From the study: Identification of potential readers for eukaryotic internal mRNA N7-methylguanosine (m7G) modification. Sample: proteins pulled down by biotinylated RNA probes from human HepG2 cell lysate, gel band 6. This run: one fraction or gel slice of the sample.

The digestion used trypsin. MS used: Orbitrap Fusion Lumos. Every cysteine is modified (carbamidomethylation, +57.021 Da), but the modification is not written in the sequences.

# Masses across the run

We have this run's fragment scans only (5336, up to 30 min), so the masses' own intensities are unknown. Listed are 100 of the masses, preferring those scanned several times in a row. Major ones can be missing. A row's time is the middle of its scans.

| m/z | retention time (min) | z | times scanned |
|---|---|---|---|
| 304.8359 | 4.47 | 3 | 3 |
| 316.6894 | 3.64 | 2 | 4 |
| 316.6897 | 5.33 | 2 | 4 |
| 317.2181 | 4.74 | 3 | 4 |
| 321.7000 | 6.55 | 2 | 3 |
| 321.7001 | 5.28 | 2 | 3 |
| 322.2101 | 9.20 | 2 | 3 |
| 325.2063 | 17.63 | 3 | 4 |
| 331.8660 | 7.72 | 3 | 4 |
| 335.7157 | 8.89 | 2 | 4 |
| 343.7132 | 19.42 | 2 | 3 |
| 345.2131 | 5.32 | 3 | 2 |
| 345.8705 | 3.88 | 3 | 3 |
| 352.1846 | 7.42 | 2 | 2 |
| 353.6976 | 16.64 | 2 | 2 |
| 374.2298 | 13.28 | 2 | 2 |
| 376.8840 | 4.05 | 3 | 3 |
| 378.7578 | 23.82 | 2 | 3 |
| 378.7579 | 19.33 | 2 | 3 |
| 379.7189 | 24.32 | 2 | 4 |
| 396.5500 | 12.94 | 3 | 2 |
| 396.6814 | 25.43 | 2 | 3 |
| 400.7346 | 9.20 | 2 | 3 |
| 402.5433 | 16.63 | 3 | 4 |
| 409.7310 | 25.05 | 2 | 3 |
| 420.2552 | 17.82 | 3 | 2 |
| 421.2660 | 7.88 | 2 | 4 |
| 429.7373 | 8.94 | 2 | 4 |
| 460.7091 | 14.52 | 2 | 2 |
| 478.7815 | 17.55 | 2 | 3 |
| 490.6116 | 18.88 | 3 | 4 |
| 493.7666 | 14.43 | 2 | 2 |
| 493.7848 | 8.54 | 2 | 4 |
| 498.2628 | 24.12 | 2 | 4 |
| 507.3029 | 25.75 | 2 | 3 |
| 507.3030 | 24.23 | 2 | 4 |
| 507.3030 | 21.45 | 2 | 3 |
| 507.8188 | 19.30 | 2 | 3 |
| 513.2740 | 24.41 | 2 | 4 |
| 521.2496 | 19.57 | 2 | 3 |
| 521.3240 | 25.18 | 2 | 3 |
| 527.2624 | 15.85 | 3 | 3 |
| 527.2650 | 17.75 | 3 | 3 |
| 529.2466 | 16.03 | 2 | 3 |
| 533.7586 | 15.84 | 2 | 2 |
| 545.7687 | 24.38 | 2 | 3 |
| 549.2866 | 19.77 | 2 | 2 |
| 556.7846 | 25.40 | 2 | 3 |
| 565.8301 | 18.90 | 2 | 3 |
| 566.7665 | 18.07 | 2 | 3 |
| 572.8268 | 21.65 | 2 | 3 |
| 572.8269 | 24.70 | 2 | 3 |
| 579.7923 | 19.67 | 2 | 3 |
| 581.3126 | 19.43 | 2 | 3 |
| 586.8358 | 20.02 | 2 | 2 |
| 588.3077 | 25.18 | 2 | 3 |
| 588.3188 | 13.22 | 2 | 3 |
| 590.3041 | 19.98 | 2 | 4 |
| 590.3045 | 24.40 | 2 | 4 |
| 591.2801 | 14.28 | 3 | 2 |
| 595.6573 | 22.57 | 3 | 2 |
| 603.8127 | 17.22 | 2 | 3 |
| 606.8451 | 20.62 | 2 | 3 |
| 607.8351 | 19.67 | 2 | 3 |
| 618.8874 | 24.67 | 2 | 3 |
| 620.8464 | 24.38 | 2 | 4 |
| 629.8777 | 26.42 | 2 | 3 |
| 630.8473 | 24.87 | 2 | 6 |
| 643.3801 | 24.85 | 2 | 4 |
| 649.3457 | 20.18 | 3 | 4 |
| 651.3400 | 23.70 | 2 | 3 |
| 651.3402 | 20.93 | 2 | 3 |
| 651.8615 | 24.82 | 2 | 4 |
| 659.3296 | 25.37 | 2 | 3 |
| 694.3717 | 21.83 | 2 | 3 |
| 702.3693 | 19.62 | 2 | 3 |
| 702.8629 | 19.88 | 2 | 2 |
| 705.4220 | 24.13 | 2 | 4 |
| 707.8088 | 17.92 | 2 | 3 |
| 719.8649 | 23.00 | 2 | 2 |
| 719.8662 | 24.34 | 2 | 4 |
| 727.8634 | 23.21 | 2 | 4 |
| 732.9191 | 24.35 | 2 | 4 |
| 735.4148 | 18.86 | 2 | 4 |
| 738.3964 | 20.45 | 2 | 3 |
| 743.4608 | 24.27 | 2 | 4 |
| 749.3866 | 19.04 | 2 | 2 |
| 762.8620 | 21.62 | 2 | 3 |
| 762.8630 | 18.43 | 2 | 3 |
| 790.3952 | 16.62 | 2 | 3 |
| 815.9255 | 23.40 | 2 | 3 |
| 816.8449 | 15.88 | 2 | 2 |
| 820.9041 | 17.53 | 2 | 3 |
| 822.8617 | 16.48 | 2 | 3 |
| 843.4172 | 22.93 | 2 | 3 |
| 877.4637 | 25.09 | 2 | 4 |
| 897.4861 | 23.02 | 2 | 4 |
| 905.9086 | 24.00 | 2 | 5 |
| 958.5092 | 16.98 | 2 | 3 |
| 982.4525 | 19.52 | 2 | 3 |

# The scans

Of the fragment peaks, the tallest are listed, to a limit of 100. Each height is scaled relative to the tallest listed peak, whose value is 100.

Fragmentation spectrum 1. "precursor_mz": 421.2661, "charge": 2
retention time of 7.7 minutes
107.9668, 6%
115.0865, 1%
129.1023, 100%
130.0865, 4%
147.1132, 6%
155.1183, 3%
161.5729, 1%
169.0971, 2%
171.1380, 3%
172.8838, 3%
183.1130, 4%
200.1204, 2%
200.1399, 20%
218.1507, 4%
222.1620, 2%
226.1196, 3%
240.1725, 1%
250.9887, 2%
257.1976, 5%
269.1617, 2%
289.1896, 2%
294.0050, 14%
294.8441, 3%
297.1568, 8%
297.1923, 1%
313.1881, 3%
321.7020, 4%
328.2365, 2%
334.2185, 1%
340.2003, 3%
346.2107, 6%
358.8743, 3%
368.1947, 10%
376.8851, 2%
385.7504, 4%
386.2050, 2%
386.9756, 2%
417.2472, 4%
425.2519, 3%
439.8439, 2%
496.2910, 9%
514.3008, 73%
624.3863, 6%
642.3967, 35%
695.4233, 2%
Best candidate: AKKPAGAAK
Probability: 0.99
Source protein: Histone H1.4 (H1-4, P10412)
Peak annotations:
y1 +K: 147.1132
y2 +A: 218.1507
y3 +A: 289.1896
y4 +G: 346.2107
y5 +A: 417.2472
y6 +P: 514.3008
y7 +K: 642.3967
y7++: 321.7020
y8++ +K: 385.7504
b2 +AK: 200.1399
b3 +K: 328.2365
b7: 624.3863
b8 +A: 695.4233
y1-H2O: 129.1023
y1-NH3: 130.0865
y7-NH3++: 313.1881
b2-NH3: 183.1130
internal PA: 169.0971
internal PAG: 226.1196
internal KK: 257.1976
internal PAGA: 297.1568
internal KPA: 297.1923
internal PAGAA: 368.1947

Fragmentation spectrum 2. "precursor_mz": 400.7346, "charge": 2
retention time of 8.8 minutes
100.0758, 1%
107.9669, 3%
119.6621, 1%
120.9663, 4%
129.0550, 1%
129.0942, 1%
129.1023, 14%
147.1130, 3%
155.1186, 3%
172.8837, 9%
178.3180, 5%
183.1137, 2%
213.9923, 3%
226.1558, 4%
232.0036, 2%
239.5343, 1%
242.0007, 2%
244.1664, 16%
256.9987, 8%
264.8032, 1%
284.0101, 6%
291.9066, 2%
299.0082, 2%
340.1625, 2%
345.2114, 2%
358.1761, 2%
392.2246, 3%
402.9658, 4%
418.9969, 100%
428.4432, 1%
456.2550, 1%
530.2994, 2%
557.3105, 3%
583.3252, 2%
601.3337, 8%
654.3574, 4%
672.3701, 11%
Best candidate: KAAGGATPK
Probability: 0.99
Source protein: Histone H1.2 (H1-2, P16403)
Peak annotations:
y1 +K: 147.1130
y2 +P: 244.1664
y3 +T: 345.2114
y6 +GGA: 530.2994
y7 +A: 601.3337
y8 +A: 672.3701
b6: 456.2550
b7 +T: 557.3105
b8 +P: 654.3574
y1-H2O: 129.1023
y2-H2O: 226.1558
y7-H2O: 583.3252
b2-NH3: 183.1137
p-NH3++: 392.2246

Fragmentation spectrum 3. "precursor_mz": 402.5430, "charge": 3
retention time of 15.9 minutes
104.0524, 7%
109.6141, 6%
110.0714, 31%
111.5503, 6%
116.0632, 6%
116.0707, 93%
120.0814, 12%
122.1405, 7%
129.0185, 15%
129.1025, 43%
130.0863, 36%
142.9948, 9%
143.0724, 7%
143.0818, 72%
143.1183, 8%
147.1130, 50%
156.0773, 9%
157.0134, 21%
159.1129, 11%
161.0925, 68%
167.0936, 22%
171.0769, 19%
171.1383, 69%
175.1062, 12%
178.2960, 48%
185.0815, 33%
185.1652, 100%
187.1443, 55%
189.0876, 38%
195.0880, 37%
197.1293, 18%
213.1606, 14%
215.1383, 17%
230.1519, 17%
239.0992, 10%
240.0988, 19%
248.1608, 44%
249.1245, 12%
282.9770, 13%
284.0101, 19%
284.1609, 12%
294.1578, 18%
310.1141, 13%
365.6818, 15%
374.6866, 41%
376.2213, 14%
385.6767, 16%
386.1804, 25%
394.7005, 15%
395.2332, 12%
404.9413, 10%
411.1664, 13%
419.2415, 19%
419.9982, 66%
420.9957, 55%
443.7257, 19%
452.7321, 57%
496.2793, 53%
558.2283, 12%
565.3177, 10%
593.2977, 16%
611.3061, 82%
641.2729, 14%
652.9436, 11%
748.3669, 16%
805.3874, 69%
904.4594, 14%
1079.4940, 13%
Best candidate: STLVGHDTFTK
Probability: 0.99
Source protein: Streptavidin (P22629, Streptomyces avidinii), a common contaminant
Peak annotations:
y1 +K: 147.1130
y2 +T: 248.1608
y3 +F: 395.2332
y4 +T: 496.2793
y5 +D: 611.3061
y6 +H: 748.3669
y6++: 374.6866
y7 +G: 805.3874
y8 +V: 904.4594
y8++: 452.7321
b2 +ST: 189.0876
y1-H2O: 129.1025
y1-NH3: 130.0863
y2-H2O: 230.1519
y2-NH3++: 116.0707
y5-H2O: 593.2977
y6-H2O++: 365.6818
y8-H2O++: 443.7257
b2-H2O: 171.0769
b3-H2O: 284.1609
a2: 161.0925
internal GH-CO: 167.0936
internal LV-CO: 185.1652
internal TL-CO: 187.1443
internal GH: 195.0880
internal TL-H2O: 197.1293
internal LV: 213.1606
internal TL: 215.1383
internal TF: 249.1245
internal VGH: 294.1578
internal GHD: 310.1141
internal GHDT: 411.1664
immonium H: 110.0714
immonium F: 120.0814

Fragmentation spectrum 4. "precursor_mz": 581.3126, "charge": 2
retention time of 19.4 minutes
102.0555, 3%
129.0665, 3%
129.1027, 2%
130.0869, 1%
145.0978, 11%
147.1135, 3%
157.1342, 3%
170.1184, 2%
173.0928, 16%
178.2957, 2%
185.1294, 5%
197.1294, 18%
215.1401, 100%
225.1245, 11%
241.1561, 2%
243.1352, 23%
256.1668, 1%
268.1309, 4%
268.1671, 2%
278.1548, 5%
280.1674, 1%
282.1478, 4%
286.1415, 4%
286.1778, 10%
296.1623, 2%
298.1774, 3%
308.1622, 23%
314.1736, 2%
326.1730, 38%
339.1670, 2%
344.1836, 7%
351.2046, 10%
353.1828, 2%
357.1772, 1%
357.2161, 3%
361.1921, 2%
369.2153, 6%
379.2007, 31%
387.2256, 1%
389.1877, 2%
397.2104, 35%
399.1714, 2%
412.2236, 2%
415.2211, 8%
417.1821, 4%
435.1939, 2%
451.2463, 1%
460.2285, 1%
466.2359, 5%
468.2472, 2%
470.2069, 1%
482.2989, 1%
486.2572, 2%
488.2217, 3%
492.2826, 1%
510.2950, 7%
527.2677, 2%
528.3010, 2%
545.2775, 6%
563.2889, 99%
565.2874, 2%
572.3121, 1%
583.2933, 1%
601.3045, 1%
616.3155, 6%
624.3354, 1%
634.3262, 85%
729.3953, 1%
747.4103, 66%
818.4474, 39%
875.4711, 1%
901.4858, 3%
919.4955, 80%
Best candidate: EITALAPSTMK
Probability: 0.99
Source protein: Actin, cytoplasmic 2 (ACTG1, P63261) (or a close relative)
Peak annotations:
y1 +K: 147.1135
y2 +M: 278.1548
y3 +T: 379.2007
y4 +S: 466.2359
y5 +P: 563.2889
y5++: 282.1478
y6 +A: 634.3262
y7 +L: 747.4103
y8 +A: 818.4474
y9 +T: 919.4955
b2 +EI: 243.1352
b3 +T: 344.1836
b4 +A: 415.2211
b5 +L: 528.3010
y1-H2O: 129.1027
y1-NH3: 130.0869
y3-H2O: 361.1921
y5-H2O: 545.2775
y6-H2O: 616.3155
y7-H2O: 729.3953
y9-H2O: 901.4858
y9-H2O++: 451.2463
b2-H2O: 225.1245
b3-H2O: 326.1730
b4-H2O: 397.2104
b5-H2O: 510.2950
a1: 102.0555
a2: 215.1401
a4: 387.2256
p-H2O++: 572.3121
internal TA-CO: 145.0978
internal AL-CO: 157.1342
internal TA: 173.0928
internal AL: 185.1294
internal ALA: 256.1668
internal PST-H2O: 268.1309
internal ITA-H2O: 268.1671
internal PST: 286.1415
internal ITA: 286.1778
internal APST: 357.1772
internal TALA: 357.2161
internal LAPS: 369.2153
internal PSTM: 417.1821

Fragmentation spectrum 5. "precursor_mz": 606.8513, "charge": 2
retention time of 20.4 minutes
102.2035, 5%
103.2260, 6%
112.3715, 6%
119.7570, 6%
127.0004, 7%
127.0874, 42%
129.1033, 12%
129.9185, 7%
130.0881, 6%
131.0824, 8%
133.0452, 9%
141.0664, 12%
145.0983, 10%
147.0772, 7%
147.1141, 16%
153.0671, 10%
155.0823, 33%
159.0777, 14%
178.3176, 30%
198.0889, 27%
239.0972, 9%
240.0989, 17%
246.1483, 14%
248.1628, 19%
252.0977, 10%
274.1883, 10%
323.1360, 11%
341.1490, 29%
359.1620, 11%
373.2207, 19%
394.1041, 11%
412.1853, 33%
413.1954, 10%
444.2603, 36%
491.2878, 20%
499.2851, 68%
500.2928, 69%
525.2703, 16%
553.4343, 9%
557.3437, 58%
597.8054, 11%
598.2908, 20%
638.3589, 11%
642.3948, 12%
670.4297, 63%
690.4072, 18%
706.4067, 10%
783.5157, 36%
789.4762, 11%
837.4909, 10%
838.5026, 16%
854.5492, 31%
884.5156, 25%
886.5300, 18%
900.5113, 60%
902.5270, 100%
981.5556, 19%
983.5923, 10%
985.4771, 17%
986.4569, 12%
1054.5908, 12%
Best candidate: ETQALILAPTR
Probability: 0.99
Source protein: Eukaryotic initiation factor 4A-III (EIF4A3, P38919)
Peak annotations:
y3 +PTR: 373.2207
y4 +A: 444.2603
y5 +L: 557.3437
y6 +I: 670.4297
y7 +L: 783.5157
y8 +A: 854.5492
b3 +ETQ: 359.1620
b3-H2O: 341.1490
b4-H2O: 412.1853
b5-H2O: 525.2703
b6-H2O: 638.3589

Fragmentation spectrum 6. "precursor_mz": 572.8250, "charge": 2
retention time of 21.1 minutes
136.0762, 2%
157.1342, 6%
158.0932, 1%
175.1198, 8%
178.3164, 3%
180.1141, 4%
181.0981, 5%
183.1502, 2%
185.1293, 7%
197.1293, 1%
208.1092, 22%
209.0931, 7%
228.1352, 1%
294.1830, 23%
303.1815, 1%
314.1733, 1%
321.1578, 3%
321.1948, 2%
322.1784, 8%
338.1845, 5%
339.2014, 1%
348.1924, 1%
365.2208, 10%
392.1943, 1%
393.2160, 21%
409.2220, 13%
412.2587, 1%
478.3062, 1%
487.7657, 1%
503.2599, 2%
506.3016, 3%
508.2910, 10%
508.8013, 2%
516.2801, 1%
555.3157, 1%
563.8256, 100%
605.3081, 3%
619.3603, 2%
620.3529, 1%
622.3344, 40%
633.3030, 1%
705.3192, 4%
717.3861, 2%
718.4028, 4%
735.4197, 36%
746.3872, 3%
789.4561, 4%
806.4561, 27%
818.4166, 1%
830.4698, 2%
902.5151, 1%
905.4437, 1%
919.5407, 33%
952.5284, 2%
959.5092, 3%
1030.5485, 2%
Best candidate: QPLALNVAYR
Probability: 0.99
Source protein: Interleukin enhancer-binding factor 2 (ILF2, Q12905)
Peak annotations:
y1 +R: 175.1198
y2 +Y: 338.1845
y3 +A: 409.2220
y4 +V: 508.2910
y5 +N: 622.3344
y6 +L: 735.4197
y7 +A: 806.4561
y8 +L: 919.5407
y9++ +P: 508.8013
b3 +QPL: 339.2014
y1-NH3: 158.0932
y2-NH3: 321.1578
y3-NH3: 392.1943
y5-NH3: 605.3081
y8-NH3: 902.5151
b2-H2O: 208.1092
b2-NH3: 209.0931
b3-H2O: 321.1948
b3-NH3: 322.1784
b4-NH3: 393.2160
b5-NH3: 506.3016
b6-H2O: 619.3603
b9-H2O: 952.5284
p-H2O++: 563.8256
internal LA-CO: 157.1342
internal LA: 185.1293
internal LN: 228.1352
internal LALN: 412.2587
immonium Y: 136.0762

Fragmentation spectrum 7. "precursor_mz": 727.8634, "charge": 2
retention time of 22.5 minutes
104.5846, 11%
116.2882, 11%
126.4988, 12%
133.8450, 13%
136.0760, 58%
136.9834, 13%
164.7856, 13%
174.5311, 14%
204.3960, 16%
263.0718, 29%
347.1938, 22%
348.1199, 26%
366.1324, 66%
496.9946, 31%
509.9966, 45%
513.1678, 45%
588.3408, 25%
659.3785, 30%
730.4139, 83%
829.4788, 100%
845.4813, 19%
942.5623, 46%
Best candidate: YSDM(ox)IVAAIQAEK
Probability: 0.99
Source protein: Histone H1.0 (H1-0, P07305)
Peak annotations:
y3 +AEK: 347.1938
y5 +IQ: 588.3408
y6 +A: 659.3785
y7 +A: 730.4139
y8 +V: 829.4788
y9 +I: 942.5623
b3 +YSD: 366.1324
b4 +M(ox): 513.1678
b3-H2O: 348.1199
internal DM(ox): 263.0718
immonium Y: 136.0760

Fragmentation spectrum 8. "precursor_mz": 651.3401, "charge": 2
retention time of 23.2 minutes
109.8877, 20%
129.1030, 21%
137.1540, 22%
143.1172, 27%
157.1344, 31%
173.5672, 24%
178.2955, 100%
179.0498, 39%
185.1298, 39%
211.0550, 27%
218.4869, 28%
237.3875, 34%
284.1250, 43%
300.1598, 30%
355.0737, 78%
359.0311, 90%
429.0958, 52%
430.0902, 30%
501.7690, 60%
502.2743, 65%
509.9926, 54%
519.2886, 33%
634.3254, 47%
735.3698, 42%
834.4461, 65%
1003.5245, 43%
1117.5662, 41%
Best candidate: LADPAVTDFPAGK
Probability: 0.99
Source protein: Zinc finger protein 346 (ZNF346, Q9UL40)
Peak annotations:
y5: 519.2886
y6 +D: 634.3254
y7 +T: 735.3698
y8 +V: 834.4461
y10++ +PA: 501.7690
y11 +D: 1117.5662
b2 +LA: 185.1298
b3 +D: 300.1598
y1-H2O: 129.1030
y5-NH3: 502.2743
a2: 157.1344
internal ADP: 284.1250

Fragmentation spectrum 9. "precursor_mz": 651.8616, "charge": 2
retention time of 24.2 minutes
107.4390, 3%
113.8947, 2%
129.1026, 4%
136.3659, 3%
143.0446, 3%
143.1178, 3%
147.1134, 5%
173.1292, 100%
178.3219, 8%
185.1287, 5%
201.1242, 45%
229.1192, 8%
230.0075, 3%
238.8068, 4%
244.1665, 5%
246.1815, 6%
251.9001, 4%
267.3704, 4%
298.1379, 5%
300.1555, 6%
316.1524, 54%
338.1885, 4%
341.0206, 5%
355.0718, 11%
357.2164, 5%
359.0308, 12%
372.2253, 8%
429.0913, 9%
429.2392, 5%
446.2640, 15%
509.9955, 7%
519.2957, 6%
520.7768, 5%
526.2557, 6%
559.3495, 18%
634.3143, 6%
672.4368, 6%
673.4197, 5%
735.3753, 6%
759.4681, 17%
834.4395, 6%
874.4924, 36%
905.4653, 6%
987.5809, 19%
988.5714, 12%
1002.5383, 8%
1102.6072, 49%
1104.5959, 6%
Best candidate: SLDLDSIIAEVK
Probability: 0.99
Source protein: Keratin, type II cytoskeletal 1 (KRT1, P04264) (or a close relative), a common contaminant
Peak annotations:
y1 +K: 147.1134
y2 +V: 246.1815
y4 +AE: 446.2640
y5 +I: 559.3495
y6 +I: 672.4368
y7 +S: 759.4681
y8 +D: 874.4924
y9 +L: 987.5809
y10 +D: 1102.6072
b2 +SL: 201.1242
b3 +D: 316.1524
b4 +L: 429.2392
y1-H2O: 129.1026
y3-H2O: 357.2164
b3-H2O: 298.1379
b5-H2O: 526.2557
a2: 173.1292
internal IA: 185.1287
internal LD: 229.1192
internal AEV: 300.1555

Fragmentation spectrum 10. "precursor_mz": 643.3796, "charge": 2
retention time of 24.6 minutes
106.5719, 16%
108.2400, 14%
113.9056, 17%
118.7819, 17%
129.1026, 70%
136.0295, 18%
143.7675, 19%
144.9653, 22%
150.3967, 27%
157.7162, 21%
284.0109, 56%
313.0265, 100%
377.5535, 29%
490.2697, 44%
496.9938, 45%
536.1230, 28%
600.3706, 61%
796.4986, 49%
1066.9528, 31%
Best candidate: KVFDPVPVGVTK
Probability: 0.60
Source protein: ATP-dependent RNA helicase A (DHX9, Q08211), if the peptide is right
Peak annotations:
y6: 600.3706
y8 +PV: 796.4986
b4: 490.2697
y1-H2O: 129.1026

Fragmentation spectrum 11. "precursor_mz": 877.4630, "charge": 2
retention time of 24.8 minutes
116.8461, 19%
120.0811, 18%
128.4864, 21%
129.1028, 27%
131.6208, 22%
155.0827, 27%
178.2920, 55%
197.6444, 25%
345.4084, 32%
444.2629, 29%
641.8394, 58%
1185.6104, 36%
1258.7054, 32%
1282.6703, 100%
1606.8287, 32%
Best candidate: GPVFAPPYEPLPENVK
Probability: 0.60
Source protein: DNA topoisomerase 1 (TOP1, P11387), if the peptide is right
Peak annotations:
y10: 1185.6104
y11 +P: 1282.6703
y11++: 641.8394
b2 +GP: 155.0827
y1-H2O: 129.1028
immonium F: 120.0811

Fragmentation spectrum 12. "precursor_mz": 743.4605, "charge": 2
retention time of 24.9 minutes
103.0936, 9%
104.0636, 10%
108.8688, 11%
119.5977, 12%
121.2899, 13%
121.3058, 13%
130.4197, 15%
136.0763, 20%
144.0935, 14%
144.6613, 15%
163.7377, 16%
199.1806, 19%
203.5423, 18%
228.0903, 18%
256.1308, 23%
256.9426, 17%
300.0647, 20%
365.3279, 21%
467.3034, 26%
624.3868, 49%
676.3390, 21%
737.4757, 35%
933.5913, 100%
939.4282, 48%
Best candidate: IITGPAPVLPPAALR
Probability: 0.60
Source protein: KH domain-containing RNA-binding protein QKI (QKI, Q96PU8), if the peptide is right
Peak annotations:
y6: 624.3868
y7 +L: 737.4757
y9 +PV: 933.5913
y9++: 467.3034
a2: 199.1806
internal TGP: 256.1308

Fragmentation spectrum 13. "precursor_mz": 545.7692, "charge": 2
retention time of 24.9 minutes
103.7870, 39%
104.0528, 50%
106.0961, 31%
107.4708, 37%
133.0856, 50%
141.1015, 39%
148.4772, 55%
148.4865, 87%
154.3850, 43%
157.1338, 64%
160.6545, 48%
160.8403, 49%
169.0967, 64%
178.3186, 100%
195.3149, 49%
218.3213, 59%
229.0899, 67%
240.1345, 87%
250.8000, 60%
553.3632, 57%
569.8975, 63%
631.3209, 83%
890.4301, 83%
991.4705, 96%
Best candidate: VTMQNLNDR
Probability: 0.90
Source protein: Keratin, type I cytoskeletal 10 (KRT10, P13645) (or a close relative), a common contaminant
Peak annotations:
y5: 631.3209
y7 +MQ: 890.4301
y8 +T: 991.4705
immonium M: 104.0528

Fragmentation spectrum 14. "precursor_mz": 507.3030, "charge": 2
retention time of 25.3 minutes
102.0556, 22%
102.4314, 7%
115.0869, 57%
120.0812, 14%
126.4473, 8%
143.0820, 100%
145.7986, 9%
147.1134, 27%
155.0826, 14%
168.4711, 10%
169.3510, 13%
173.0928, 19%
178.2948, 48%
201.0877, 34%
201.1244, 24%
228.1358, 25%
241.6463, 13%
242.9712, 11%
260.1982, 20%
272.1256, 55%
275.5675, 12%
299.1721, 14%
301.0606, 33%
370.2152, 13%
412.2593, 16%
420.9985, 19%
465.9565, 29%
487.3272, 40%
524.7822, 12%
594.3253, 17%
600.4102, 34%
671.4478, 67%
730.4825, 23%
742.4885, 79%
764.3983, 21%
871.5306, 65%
Best candidate: AAEAAINILK
Probability: 0.99
Source protein: Interferon-inducible double-stranded RNA-dependent protein kinase activator A (PRKRA, O75569)
Peak annotations:
y1 +K: 147.1134
y2 +L: 260.1982
y4 +NI: 487.3272
y5 +I: 600.4102
y6 +A: 671.4478
y7 +A: 742.4885
y8 +E: 871.5306
b2 +AA: 143.0820
b3 +E: 272.1256
a2: 115.0869
internal AE-CO: 173.0928
internal AE: 201.0877
internal IN: 228.1358
internal AIN: 299.1721
internal AINI: 412.2593
immonium E: 102.0556

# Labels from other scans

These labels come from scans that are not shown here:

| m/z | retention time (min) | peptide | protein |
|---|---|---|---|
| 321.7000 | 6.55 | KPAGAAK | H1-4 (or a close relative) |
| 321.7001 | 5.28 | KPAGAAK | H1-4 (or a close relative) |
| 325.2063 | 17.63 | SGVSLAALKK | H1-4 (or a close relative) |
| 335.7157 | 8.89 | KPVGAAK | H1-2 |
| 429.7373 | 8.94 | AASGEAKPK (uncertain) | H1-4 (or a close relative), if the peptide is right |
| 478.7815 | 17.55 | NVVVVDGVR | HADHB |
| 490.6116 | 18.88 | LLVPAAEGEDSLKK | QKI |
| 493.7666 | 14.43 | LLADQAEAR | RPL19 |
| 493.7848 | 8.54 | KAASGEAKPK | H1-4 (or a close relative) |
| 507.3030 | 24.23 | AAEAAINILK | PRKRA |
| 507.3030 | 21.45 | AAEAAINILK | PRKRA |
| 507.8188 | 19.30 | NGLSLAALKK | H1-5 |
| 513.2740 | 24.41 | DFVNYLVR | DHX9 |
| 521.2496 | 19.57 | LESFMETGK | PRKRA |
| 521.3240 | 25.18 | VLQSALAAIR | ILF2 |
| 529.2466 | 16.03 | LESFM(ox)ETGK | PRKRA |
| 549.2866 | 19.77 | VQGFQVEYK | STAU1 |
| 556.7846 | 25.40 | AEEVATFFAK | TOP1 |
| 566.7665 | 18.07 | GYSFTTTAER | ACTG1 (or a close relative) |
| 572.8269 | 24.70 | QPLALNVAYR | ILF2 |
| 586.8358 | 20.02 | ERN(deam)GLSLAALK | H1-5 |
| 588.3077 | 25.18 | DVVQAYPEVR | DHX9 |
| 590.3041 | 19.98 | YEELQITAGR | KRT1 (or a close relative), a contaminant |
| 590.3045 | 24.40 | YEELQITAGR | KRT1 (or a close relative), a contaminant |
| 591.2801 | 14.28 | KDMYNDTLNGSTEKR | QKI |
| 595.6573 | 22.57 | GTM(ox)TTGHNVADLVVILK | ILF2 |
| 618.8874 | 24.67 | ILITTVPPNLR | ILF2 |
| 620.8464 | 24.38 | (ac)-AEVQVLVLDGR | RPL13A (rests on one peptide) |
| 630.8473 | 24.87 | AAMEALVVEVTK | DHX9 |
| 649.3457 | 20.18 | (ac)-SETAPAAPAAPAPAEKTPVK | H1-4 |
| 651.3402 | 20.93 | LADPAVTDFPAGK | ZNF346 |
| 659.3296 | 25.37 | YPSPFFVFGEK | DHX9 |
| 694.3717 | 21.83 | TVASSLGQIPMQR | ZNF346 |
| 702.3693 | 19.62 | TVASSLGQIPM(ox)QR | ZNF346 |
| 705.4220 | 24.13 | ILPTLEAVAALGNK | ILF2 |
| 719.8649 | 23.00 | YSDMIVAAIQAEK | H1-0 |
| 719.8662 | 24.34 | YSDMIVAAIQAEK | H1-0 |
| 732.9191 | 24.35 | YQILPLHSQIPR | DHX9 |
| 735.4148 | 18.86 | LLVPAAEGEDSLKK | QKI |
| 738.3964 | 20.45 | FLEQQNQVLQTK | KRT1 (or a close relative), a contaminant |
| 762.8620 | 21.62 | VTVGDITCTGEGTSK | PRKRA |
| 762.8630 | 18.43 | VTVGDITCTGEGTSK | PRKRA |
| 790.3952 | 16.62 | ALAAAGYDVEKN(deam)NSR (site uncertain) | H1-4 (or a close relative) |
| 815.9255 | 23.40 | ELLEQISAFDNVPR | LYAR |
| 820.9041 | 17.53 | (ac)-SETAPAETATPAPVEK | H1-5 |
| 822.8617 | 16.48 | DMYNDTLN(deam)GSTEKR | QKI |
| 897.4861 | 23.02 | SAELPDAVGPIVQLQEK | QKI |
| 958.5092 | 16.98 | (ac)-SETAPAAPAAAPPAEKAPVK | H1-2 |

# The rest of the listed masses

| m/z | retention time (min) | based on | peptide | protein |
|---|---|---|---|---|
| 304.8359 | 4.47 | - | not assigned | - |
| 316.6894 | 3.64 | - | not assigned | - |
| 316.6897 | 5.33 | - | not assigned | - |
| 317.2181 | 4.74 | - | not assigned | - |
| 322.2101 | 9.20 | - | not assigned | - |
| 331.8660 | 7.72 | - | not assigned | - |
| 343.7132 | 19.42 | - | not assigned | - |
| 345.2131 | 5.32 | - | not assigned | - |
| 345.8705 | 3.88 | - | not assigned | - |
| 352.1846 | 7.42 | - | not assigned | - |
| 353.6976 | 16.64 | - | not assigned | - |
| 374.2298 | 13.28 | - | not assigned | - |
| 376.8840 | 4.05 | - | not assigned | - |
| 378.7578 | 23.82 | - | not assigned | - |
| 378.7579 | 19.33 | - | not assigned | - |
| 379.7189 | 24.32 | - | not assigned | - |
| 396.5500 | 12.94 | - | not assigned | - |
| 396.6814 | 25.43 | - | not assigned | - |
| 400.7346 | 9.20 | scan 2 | KAAGGATPK | H1-2 |
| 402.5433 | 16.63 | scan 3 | STLVGHDTFTK | Streptavidin (P22629) of Streptomyces avidinii, a contaminant |
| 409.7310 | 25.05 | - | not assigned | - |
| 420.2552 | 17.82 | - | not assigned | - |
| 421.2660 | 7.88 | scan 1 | AKKPAGAAK | H1-4 |
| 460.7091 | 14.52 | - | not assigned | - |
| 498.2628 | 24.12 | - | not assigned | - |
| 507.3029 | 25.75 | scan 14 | AAEAAINILK | PRKRA |
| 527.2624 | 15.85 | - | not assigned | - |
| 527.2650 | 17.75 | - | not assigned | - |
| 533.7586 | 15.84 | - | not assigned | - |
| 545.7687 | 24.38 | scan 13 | VTMQNLNDR | KRT10 (or a close relative), a contaminant |
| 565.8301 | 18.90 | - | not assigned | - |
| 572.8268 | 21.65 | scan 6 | QPLALNVAYR | ILF2 |
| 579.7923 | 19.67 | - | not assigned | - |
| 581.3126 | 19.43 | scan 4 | EITALAPSTMK | ACTG1 (or a close relative) |
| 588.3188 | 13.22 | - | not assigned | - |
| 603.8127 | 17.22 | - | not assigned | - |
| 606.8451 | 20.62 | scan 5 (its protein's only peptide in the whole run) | ETQALILAPTR | EIF4A3 (rests on one peptide) |
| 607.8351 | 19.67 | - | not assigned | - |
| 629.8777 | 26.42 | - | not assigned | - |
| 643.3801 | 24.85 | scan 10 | KVFDPVPVGVTK (uncertain) | DHX9, if the peptide is right |
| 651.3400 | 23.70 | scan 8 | LADPAVTDFPAGK | ZNF346 |
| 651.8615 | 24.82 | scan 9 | SLDLDSIIAEVK | KRT1 (or a close relative), a contaminant |
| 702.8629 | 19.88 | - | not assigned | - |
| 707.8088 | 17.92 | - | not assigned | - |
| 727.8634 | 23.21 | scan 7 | YSDM(ox)IVAAIQAEK | H1-0 |
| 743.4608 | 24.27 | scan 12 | IITGPAPVLPPAALR (uncertain) | QKI, if the peptide is right |
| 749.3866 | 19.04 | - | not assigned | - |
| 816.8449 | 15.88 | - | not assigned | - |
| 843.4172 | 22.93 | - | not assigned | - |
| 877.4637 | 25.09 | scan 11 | GPVFAPPYEPLPENVK (uncertain) | TOP1, if the peptide is right |
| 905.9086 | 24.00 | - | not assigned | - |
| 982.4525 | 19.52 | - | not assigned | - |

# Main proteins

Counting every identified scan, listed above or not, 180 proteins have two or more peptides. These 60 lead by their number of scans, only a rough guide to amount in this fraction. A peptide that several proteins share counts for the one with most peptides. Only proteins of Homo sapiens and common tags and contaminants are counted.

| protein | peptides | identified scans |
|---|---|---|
| Histone H1.4 (H1-4, P10412) | 38 | 311 |
| Interferon-inducible double-stranded RNA-dependent protein kinase activator A (PRKRA, O75569) | 31 | 114 |
| ATP-dependent RNA helicase A (DHX9, Q08211) | 48 | 111 |
| Keratin, type II cytoskeletal 1 (KRT1, P04264), a common contaminant | 42 | 95 |
| KH domain-containing RNA-binding protein QKI (QKI, Q96PU8) | 27 | 89 |
| Histone H1.0 (H1-0, P07305) | 20 | 87 |
| Streptavidin (P22629, Streptomyces avidinii), a common contaminant | 11 | 86 |
| Trypsin (P00761, Sus scrofa), a common contaminant | 13 | 77 |
| Histone H1.5 (H1-5, P16401) | 17 | 64 |
| Interleukin enhancer-binding factor 2 (ILF2, Q12905) | 24 | 60 |
| Keratin, type I cytoskeletal 10 (KRT10, P13645), a common contaminant | 34 | 58 |
| Zinc finger protein 346 (ZNF346, Q9UL40) | 21 | 57 |
| Actin, cytoplasmic 2 (ACTG1, P63261) | 20 | 49 |
| Cell growth-regulating nucleolar protein (LYAR, Q9NX58) | 23 | 40 |
| DNA topoisomerase 1 (TOP1, P11387) | 25 | 39 |
| Keratin, type II cytoskeletal 2 epidermal (KRT2, P35908), a common contaminant | 27 | 38 |
| rRNA 2'-O-methyltransferase fibrillarin (FBL, P22087) | 17 | 38 |
| Keratin, type I cytoskeletal 9 (KRT9, P35527), a common contaminant | 17 | 34 |
| Histone H1.2 (H1-2, P16403) | 9 | 33 |
| Double-stranded RNA-binding protein Staufen homolog 1 (STAU1, O95793) | 25 | 31 |
| Large ribosomal subunit protein uL24 (RPL26, P61254) | 14 | 26 |
| Large ribosomal subunit protein eL19 (RPL19, P84098) | 14 | 25 |
| Keratin, type I cytoskeletal 14 (KRT14, P02533), a common contaminant | 19 | 24 |
| Lupus La protein (SSB, P05455) | 15 | 23 |
| Protein arginine N-methyltransferase 1 (PRMT1, Q99873) | 14 | 23 |
| Keratin, type II cytoskeletal 5 (KRT5, P13647), a common contaminant | 18 | 22 |
| Keratin, type II cytoskeletal 71 (KRT71, Q3SY84), a common contaminant | 17 | 22 |
| RISC-loading complex subunit TARBP2 (TARBP2, Q15633) | 14 | 18 |
| MKI67 FHA domain-interacting nucleolar phosphoprotein (NIFK, Q9BYG3) | 11 | 18 |
| Double-stranded RNA-binding protein Staufen homolog 2 (STAU2, Q9NUL3) | 15 | 17 |
| Dehydrogenase/reductase SDR family member 2, mitochondrial (DHRS2, Q13268) | 13 | 17 |
| Zinc finger CCHC domain-containing protein 17 (ZCCHC17, Q9NP64) | 11 | 16 |
| Insulin-like growth factor 2 mRNA-binding protein 1 (IGF2BP1, Q9NZI8) | 11 | 15 |
| Large ribosomal subunit protein uL23 (RPL23A, P62750) | 9 | 15 |
| Interleukin enhancer-binding factor 3 (ILF3, Q12906) | 12 | 14 |
| Large ribosomal subunit protein eL24 (RPL24, P83731) | 10 | 14 |
| Y-box-binding protein 1 (YBX1, P67809) | 10 | 14 |
| Heterogeneous nuclear ribonucleoproteins C1/C2 (HNRNPC, P07910) | 11 | 13 |
| p21-activated protein kinase-interacting protein 1 (PAK1IP1, Q9NWT1) | 10 | 13 |
| Large ribosomal subunit protein uL29 (RPL35, P42766) | 7 | 13 |
| Replication factor C subunit 3 (RFC3, P40938) | 10 | 12 |
| H/ACA ribonucleoprotein complex subunit DKC1 (DKC1, O60832) | 10 | 12 |
| U3 small nucleolar ribonucleoprotein protein IMP4 (IMP4, Q96G21) | 10 | 12 |
| DNA-directed RNA polymerases I and III subunit RPAC1 (POLR1C, O15160) | 8 | 12 |
| Replication protein A 32 kDa subunit (RPA2, P15927) | 6 | 12 |
| Interferon-induced, double-stranded RNA-activated protein kinase (EIF2AK2, P19525) | 11 | 11 |
| Albumin (ALB, P02768) | 10 | 11 |
| TATA box-binding protein-associated factor RNA polymerase I subunit D (TAF1D, Q9H5J8) | 10 | 11 |
| U3 small nucleolar RNA-associated protein NOL7 (NOL7, Q9UMY1) | 9 | 11 |
| Cleavage and polyadenylation specificity factor subunit 4 (CPSF4, O95639) | 9 | 11 |
| Replication factor C subunit 2 (RFC2, P35250) | 8 | 11 |
| Large ribosomal subunit protein eL8 (RPL7A, P62424) | 10 | 10 |
| RNA-binding protein Raly (RALY, Q9UKM9) | 10 | 10 |
| Poly(rC)-binding protein 1 (PCBP1, Q15365) | 8 | 10 |
| Small ribosomal subunit protein eS6 (RPS6, P62753) | 8 | 10 |
| Band 4.1-like protein 5 (EPB41L5, Q9HCM4) | 8 | 10 |
| Multiple myeloma tumor-associated protein 2 (MMTAG2, Q9BU76) | 8 | 10 |
| Serine/threonine-protein phosphatase PP1-beta catalytic subunit (PPP1CB, P62140) | 8 | 10 |
| Replication factor C subunit 5 (RFC5, P40937) | 8 | 10 |
| Large ribosomal subunit protein eL42 (RPL36A, P83881) | 8 | 10 |